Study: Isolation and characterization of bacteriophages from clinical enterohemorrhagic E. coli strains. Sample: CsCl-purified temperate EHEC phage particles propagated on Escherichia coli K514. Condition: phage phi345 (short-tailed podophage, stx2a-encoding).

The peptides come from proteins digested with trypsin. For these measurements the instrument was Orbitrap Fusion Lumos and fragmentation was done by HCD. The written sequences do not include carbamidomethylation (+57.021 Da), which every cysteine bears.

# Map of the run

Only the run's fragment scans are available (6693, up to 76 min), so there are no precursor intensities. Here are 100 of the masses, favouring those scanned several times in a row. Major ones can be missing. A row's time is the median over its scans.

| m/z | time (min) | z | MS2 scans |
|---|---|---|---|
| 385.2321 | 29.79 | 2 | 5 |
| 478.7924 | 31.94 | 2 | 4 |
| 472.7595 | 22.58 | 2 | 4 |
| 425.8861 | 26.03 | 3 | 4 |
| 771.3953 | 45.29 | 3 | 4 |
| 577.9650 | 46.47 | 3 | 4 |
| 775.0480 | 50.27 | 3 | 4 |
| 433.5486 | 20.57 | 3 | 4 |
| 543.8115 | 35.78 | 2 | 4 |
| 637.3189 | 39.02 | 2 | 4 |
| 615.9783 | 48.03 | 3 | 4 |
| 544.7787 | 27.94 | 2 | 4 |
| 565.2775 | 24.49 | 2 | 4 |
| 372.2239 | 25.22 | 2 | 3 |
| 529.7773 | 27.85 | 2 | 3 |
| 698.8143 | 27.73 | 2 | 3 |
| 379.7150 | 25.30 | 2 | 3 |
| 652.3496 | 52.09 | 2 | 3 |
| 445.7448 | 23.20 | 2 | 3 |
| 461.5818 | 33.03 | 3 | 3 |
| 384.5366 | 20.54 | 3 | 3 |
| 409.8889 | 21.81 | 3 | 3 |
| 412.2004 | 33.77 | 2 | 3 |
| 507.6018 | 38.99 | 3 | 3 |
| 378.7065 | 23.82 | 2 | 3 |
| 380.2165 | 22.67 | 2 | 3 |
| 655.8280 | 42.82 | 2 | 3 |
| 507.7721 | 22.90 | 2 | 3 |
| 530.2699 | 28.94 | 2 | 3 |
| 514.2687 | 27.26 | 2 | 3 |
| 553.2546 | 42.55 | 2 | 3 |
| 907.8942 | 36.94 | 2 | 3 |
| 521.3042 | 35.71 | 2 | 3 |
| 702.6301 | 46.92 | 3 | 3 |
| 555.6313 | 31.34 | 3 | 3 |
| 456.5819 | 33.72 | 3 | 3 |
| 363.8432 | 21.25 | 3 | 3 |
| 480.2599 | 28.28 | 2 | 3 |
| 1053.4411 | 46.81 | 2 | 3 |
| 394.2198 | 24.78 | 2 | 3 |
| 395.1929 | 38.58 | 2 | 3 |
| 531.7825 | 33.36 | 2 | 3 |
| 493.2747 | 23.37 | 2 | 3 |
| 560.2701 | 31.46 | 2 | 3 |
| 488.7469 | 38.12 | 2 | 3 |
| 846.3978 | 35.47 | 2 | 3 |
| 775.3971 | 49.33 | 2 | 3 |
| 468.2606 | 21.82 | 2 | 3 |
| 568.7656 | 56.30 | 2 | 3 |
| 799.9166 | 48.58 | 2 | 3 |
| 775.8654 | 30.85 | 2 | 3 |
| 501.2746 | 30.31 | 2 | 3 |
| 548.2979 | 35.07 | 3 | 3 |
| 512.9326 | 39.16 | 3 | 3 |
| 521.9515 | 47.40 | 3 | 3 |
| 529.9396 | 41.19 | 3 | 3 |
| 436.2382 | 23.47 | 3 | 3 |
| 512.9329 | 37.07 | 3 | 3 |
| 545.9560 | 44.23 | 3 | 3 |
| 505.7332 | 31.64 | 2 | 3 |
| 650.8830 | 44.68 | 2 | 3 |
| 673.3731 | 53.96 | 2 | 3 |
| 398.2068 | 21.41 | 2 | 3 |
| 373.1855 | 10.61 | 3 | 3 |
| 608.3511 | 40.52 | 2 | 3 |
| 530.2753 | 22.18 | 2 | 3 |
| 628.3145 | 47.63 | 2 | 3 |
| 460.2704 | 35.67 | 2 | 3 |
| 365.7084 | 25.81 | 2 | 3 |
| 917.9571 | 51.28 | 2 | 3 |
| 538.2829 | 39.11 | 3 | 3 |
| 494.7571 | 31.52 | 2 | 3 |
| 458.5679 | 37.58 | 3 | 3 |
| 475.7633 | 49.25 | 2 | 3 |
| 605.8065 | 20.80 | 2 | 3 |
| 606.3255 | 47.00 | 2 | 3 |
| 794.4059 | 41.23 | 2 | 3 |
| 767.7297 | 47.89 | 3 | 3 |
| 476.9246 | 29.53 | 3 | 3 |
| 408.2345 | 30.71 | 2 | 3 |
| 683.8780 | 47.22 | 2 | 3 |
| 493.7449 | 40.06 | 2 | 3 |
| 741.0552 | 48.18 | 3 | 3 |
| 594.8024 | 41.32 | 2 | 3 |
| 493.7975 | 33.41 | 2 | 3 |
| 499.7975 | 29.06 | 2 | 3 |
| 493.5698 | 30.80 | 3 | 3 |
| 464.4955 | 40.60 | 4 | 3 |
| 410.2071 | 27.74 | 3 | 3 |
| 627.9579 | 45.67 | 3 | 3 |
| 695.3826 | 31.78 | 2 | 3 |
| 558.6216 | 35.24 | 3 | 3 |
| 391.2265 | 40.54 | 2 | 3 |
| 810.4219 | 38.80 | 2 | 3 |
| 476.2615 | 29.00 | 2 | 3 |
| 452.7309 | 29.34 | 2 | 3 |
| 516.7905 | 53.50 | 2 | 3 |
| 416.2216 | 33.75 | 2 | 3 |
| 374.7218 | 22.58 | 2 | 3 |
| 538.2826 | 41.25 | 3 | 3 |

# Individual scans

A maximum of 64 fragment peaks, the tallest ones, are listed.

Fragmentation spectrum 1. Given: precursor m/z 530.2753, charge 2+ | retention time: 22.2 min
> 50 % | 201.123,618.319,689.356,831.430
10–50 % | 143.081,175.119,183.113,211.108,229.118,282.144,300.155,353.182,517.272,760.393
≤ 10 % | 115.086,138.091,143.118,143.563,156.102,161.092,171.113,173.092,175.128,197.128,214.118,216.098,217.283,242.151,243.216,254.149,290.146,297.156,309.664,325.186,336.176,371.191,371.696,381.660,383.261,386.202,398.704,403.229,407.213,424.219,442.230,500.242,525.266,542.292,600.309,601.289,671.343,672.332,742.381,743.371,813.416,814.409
Likeliest peptide: EVAAATNIDR
Est. probability: 99%
Matched peaks: 115.086 int. AA-CO | 143.081 int. AA | 143.118 int. VA-CO | 171.113 int. VA | 173.092 int. AT | 175.119 y1 | 201.123 a2 | 211.108 b2-H2O | 214.118 int. AAA | 216.098 int. TN | 229.118 b2 | 242.151 int. VAA | 282.144 b3-H2O | 290.146 y2 | 300.155 b3 | 309.664 y5++ | 336.176 y6-H2O++ | 353.182 b4-H2O | 371.191 b4 | 371.696 y7-H2O++ | 386.202 y3-NH3 | 403.229 y3 | 407.213 y8-H2O++ | 424.219 b5-H2O | 442.230 b5 | 500.242 y4-NH3 | 517.272 y4 | 525.266 b6-H2O | 600.309 y5-H2O | 601.289 y5-NH3 | 618.319 y5 | 671.343 y6-H2O | 672.332 y6-NH3 | 689.356 y6 | 742.381 y7-H2O | 743.371 y7-NH3 | 760.393 y7 | 813.416 y8-H2O | 814.409 y8-NH3 | 831.430 y8

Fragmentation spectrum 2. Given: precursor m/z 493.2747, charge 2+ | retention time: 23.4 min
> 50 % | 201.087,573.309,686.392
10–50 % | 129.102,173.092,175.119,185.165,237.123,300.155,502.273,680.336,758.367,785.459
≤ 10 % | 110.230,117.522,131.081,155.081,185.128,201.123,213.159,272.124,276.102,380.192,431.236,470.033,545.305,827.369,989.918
Likeliest peptide: AEVLAAANAR
Est. probability: 99%
Matched peaks: 173.092 a2 | 175.119 y1 | 185.128 int. LA | 185.165 int. VL-CO | 201.087 b2 | 213.159 int. VL | 300.155 b3 | 431.236 y4 | 502.273 y5 | 573.309 y6 | 686.392 y7 | 785.459 y8

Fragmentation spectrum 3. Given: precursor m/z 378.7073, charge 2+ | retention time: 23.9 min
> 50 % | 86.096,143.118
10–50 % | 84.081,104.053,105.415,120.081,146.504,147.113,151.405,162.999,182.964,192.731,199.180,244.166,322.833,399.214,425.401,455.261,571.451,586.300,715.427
Likeliest peptide: GLMPNPK
Est. probability: 98%
Matched peaks: 84.081 Imm-K-NH3 | 86.096 Imm-L/I | 104.053 Imm-M | 143.118 a2 | 147.113 y1 | 244.166 y2 | 455.261 y4 | 586.300 y5

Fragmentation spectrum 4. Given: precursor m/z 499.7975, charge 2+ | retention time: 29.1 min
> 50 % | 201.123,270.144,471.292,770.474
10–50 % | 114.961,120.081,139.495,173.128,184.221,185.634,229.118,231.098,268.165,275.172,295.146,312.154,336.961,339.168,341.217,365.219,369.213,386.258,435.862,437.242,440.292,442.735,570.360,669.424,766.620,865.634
Likeliest peptide: EVTVVPVAGK
Est. probability: 99%
Matched peaks: 201.123 a2 | 229.118 b2 | 268.165 int. PVA | 275.172 y3 | 312.154 b3-H2O | 471.292 y5 | 570.360 y6 | 669.424 y7 | 770.474 y8

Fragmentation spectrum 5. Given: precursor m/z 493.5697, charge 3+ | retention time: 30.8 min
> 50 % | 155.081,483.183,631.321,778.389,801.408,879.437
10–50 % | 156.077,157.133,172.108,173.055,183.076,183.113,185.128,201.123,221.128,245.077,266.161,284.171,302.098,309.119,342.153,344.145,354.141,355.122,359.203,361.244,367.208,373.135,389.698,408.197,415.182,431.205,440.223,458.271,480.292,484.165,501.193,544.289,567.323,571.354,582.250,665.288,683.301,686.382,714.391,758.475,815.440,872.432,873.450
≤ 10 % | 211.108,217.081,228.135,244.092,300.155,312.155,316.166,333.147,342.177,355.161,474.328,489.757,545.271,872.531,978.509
Likeliest peptide: QAGDEVTFSIM(+15.99)HK
Est. probability: 99%
Matched peaks: 172.108 a2 | 183.076 b2-NH3 | 244.092 int. AGD | 266.161 y2-H2O | 284.171 y2 | 302.098 int. GDE | 316.166 y5++ | 344.145 int. DEV | 354.141 b4-H2O | 355.122 b4-NH3 | 367.208 y3-CH4SO | 373.135 int. AGDE | 389.698 y6++ | 408.197 y10+++ | 431.205 y3 | 440.223 y7++ | 480.292 y4-CH4SO | 483.183 b5-H2O | 484.165 b5-NH3 | 489.757 y8++ | 501.193 b5 | 544.289 y4 | 545.271 y9-H2O++ | 567.323 y5-CH4SO | 582.250 b6-H2O | 631.321 y5 | 683.301 b7-H2O | 714.391 y6-CH4SO | 778.389 y6 | 815.440 y7-CH4SO | 879.437 y7 | 978.509 y8

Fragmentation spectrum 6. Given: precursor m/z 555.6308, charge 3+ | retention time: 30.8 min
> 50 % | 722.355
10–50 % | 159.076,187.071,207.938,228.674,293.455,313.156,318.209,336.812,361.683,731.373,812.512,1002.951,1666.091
Likeliest peptide: KIM(+15.99)INDVLPPTHDR
Est. probability: 60%
Matched peaks: 313.156 y5++ | 361.683 y6++ | 722.355 y6 | 731.373 b6

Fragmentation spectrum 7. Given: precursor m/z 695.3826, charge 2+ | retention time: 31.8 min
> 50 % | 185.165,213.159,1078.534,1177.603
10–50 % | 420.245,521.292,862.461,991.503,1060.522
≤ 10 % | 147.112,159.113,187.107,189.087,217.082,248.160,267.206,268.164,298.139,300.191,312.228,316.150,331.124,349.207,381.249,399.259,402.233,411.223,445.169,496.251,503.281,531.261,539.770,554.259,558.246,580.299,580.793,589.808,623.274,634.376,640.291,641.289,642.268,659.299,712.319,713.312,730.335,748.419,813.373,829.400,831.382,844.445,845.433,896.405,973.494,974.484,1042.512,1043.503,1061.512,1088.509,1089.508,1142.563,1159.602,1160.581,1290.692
Likeliest peptide: VLVSENNLTATTK
Est. probability: 99%
Matched peaks: 147.112 y1 | 159.113 int. VS-CO | 185.165 a2 | 187.107 int. VS | 189.087 int. SE-CO | 213.159 b2 | 217.082 int. SE | 248.160 y2 | 298.139 int. VSE-H2O | 300.191 int. LVS | 312.228 b3 | 316.150 int. VSE | 331.124 int. SEN | 349.207 y3 | 381.249 b4-H2O | 399.259 b4 | 402.233 y4-H2O | 420.245 y4 | 445.169 int. SENN | 496.251 y9++ | 503.281 y5-H2O | 521.292 y5 | 531.261 y10-NH3++ | 539.770 y10++ | 580.299 y11-H2O++ | 580.793 y11-NH3++ | 634.376 y6 | 748.419 y7 | 844.445 y8-H2O | 845.433 y8-NH3 | 862.461 y8 | 973.494 y9-H2O | 974.484 y9-NH3 | 991.503 y9 | 1060.522 y10-H2O | 1061.512 y10-NH3 | 1078.534 y10 | 1159.602 y11-H2O | 1160.581 y11-NH3 | 1177.603 y11 | 1290.692 y12

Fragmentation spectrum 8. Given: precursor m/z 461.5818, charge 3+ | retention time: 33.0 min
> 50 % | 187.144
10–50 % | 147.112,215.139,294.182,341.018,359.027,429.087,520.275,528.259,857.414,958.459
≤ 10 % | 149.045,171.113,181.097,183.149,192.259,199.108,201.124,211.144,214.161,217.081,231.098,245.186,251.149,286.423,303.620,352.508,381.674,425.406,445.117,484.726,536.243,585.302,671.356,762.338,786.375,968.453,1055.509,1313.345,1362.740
Likeliest peptide: TILPTAEHPEFK
Est. probability: 99%
Matched peaks: 147.112 y1 | 171.113 int. PT-CO | 181.097 int. PT-H2O | 183.149 int. LP-CO | 187.144 a2 | 199.108 int. PT | 211.144 int. LP | 215.139 b2 | 294.182 y2 | 352.508 y9+++ | 520.275 y4 | 528.259 y9++ | 536.243 int. PTAEH | 786.375 y6 | 857.414 y7 | 958.459 y8 | 1055.509 y9

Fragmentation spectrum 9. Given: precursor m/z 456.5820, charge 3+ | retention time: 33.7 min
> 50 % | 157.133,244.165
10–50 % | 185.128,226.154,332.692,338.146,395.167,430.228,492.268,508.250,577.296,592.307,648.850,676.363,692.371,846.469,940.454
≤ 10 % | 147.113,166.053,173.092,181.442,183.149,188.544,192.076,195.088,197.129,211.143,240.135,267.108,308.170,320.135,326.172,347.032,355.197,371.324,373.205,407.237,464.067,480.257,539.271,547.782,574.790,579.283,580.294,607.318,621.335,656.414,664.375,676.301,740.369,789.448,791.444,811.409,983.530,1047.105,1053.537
Likeliest peptide: ALAEHGIVFGEPK
Est. probability: 99%
Matched peaks: 147.113 y1 | 157.133 a2 | 185.128 b2 | 195.088 int. HG | 226.154 y2-H2O | 244.165 y2 | 267.108 int. EH | 308.170 int. HGI | 320.135 int. AEH-H2O | 338.146 int. AEH | 355.197 y3-H2O | 373.205 y3 | 395.167 int. AEHG | 407.237 int. HGIV | 430.228 y4 | 492.268 y9++ | 547.782 y10-H2O++ | 577.296 y5 | 579.283 b6 | 592.307 y11++ | 648.850 y12++ | 664.375 a7 | 676.363 y6 | 692.371 b7 | 789.448 y7 | 791.444 b8 | 846.469 y8 | 983.530 y9

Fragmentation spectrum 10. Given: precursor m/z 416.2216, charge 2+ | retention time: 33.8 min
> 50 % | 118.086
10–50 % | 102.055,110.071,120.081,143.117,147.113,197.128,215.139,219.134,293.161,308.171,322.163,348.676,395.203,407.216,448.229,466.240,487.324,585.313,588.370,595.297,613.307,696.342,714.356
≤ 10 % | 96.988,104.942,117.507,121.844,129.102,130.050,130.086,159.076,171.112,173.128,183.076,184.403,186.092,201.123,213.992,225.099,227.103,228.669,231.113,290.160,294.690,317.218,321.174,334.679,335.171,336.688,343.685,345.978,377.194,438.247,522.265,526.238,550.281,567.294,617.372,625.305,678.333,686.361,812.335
Likeliest peptide: GLHSAFTV
Est. probability: 99%
Matched peaks: 110.071 Imm-H | 118.086 y1 | 120.081 Imm-F | 143.117 a2 | 159.076 int. SA | 171.112 b2 | 201.123 y2-H2O | 219.134 y2 | 225.099 int. HS | 290.160 b3-H2O | 308.171 b3 | 322.163 y6-H2O++ | 348.676 b7-H2O++ | 377.194 b4-H2O | 395.203 b4 | 407.216 prec-H2O++ | 438.247 a5 | 448.229 b5-H2O | 466.240 b5 | 585.313 a6 | 595.297 b6-H2O | 613.307 b6 | 686.361 a7 | 696.342 b7-H2O | 714.356 b7

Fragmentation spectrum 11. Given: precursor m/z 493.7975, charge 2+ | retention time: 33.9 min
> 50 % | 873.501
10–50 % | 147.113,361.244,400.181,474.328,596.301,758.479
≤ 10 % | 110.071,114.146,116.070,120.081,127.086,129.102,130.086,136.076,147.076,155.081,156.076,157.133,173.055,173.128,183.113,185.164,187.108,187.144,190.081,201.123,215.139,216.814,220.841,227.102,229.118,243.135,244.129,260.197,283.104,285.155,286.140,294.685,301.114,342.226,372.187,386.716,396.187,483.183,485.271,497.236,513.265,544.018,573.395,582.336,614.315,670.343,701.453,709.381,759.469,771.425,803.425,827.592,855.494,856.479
Likeliest peptide: IDGQVITIK
Est. probability: 99%
Matched peaks: 129.102 y1-H2O | 130.086 y1-NH3 | 147.113 y1 | 173.055 int. DG | 187.144 int. IT-CO | 201.123 a2 | 215.139 int. IT | 229.118 b2 | 260.197 y2 | 285.155 int. GQV | 286.140 b3 | 301.114 int. DGQ | 342.226 y6-H2O++ | 361.244 y3 | 396.187 b4-H2O | 400.181 int. DGQV | 474.328 y4 | 485.271 a5 | 513.265 b5 | 573.395 y5 | 701.453 y6 | 709.381 b7-H2O | 758.479 y7 | 855.494 y8-H2O | 856.479 y8-NH3 | 873.501 y8

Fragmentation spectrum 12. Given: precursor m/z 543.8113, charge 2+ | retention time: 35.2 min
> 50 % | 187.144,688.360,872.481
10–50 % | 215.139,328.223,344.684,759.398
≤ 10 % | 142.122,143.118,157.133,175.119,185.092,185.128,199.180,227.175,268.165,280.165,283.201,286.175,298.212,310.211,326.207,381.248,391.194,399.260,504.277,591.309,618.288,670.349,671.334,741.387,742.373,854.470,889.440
Likeliest peptide: TILAPSLSER
Est. probability: 99%
Matched peaks: 157.133 int. LA-CO | 175.119 y1 | 185.092 int. PS | 185.128 int. LA | 187.144 a2 | 199.180 int. IL-CO | 215.139 b2 | 227.175 int. IL | 298.212 int. ILA | 310.211 b3-H2O | 328.223 b3 | 344.684 y6++ | 381.248 b4-H2O | 391.194 y3 | 399.260 b4 | 504.277 y4 | 591.309 y5 | 670.349 y6-H2O | 671.334 y6-NH3 | 688.360 y6 | 741.387 y7-H2O | 742.373 y7-NH3 | 759.398 y7 | 854.470 y8-H2O | 872.481 y8

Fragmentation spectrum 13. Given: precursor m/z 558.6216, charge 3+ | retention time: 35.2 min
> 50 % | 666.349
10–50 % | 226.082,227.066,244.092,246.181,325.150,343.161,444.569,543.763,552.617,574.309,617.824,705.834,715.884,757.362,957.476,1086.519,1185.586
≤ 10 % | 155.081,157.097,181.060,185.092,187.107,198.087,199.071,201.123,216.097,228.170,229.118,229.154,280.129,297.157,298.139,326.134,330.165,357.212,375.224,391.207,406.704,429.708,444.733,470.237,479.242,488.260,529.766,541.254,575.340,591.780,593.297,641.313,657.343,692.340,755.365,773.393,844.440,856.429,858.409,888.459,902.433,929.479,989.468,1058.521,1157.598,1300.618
Likeliest peptide: QDVPSFRPGDTVEVK
Est. probability: 99%
Matched peaks: 155.081 int. PG | 157.097 int. PS-CO | 185.092 int. PS | 201.123 int. TV | 216.097 a2 | 226.082 b2-H2O | 227.066 b2-NH3 | 228.170 y2-H2O | 229.118 int. VE | 229.154 y2-NH3 | 244.092 b2 | 246.181 y2 | 325.150 b3-H2O | 326.134 b3-NH3 | 330.165 int. TVE | 343.161 b3 | 357.212 y3-H2O | 375.224 y3 | 391.207 int. SFR | 406.704 b7-H2O++ | 444.569 y12+++ | 488.260 int. PSFR | 541.254 b10-H2O++ | 552.617 prec-H2O+++ | 574.309 y10++ | 575.340 y5 | 591.780 b11-H2O++ | 617.824 y11++ | 641.313 b12-H2O++ | 657.343 y12-H2O++ | 666.349 y12++ | 705.834 b13-H2O++ | 715.884 y13++ | 755.365 b14-H2O++ | 773.393 y14++ | 844.440 y8

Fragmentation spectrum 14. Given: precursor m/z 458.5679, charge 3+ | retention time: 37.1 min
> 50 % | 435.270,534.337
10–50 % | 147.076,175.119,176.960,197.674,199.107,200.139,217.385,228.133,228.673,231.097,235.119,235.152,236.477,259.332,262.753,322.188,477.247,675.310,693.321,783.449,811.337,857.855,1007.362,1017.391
Likeliest peptide: HPELTDM(+15.99)VIFR
Est. probability: 99%
Matched peaks: 175.119 y1 | 235.119 b2 | 322.188 y2 | 435.270 y3 | 477.247 b4 | 534.337 y4 | 675.310 b6-H2O | 693.321 b6

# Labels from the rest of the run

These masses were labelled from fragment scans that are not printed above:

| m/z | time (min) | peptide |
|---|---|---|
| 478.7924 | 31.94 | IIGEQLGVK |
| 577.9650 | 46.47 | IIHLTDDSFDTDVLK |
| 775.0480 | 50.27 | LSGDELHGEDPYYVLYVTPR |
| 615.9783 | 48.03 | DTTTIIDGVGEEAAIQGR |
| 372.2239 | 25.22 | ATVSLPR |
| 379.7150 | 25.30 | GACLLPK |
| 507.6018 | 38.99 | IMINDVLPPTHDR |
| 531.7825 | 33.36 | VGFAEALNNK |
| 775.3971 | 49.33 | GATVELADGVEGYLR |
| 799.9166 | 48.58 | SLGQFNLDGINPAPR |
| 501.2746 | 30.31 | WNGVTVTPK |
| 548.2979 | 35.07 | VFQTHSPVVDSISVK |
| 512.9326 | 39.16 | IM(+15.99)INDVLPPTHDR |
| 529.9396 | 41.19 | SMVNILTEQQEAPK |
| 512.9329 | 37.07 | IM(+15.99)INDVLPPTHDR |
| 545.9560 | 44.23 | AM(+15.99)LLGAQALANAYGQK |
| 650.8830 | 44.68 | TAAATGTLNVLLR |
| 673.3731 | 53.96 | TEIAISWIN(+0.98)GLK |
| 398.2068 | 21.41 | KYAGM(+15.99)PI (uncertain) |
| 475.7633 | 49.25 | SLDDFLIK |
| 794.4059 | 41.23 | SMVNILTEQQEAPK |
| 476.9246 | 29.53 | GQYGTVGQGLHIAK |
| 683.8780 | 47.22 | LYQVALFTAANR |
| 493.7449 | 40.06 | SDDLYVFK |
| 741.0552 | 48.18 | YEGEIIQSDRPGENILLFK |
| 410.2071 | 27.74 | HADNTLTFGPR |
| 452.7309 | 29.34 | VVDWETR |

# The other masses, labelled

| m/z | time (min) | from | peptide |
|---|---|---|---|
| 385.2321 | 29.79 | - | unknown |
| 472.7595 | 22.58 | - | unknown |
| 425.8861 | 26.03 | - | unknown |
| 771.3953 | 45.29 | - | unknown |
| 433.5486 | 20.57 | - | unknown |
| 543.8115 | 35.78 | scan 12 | TILAPSLSER |
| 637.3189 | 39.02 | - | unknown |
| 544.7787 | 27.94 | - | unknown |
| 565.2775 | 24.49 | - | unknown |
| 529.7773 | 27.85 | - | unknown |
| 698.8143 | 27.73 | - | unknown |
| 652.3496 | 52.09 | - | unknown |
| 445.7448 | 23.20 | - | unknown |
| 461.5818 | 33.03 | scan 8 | TILPTAEHPEFK |
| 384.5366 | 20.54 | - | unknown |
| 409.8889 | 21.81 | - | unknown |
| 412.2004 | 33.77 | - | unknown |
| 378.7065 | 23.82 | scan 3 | GLMPNPK |
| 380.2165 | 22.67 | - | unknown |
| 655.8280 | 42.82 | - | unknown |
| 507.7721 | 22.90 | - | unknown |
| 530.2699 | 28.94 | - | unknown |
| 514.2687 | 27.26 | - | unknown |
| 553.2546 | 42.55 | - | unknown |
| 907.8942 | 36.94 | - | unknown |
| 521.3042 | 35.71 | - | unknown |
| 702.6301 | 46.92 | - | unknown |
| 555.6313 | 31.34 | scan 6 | KIM(+15.99)INDVLPPTHDR (uncertain) |
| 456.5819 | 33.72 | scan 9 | ALAEHGIVFGEPK |
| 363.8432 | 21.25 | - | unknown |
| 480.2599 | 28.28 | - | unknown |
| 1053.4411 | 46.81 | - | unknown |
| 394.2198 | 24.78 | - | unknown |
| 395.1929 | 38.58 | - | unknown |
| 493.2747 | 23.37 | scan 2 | AEVLAAANAR |
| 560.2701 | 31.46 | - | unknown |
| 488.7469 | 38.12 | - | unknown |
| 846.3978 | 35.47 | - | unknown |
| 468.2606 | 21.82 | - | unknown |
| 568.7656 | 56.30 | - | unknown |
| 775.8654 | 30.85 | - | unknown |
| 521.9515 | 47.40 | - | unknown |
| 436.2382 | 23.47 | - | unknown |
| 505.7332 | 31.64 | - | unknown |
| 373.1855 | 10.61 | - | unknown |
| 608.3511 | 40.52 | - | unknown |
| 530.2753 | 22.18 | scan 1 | EVAAATNIDR |
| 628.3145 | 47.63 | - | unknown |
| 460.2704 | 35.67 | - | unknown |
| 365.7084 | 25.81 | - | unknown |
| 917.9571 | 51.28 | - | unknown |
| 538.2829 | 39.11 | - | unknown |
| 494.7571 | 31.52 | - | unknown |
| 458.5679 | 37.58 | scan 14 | HPELTDM(+15.99)VIFR |
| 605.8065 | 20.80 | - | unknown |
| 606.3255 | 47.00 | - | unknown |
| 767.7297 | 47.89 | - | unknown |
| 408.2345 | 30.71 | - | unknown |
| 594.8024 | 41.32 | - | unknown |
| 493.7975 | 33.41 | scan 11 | IDGQVITIK |
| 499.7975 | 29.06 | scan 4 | EVTVVPVAGK |
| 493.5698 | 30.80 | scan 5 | QAGDEVTFSIM(+15.99)HK |
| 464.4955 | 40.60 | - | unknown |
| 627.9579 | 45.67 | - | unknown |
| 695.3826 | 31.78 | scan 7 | VLVSENNLTATTK |
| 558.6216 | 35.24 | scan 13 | QDVPSFRPGDTVEVK |
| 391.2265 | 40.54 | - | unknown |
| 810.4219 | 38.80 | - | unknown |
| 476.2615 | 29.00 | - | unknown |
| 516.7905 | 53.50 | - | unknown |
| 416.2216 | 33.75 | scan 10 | GLHSAFTV |
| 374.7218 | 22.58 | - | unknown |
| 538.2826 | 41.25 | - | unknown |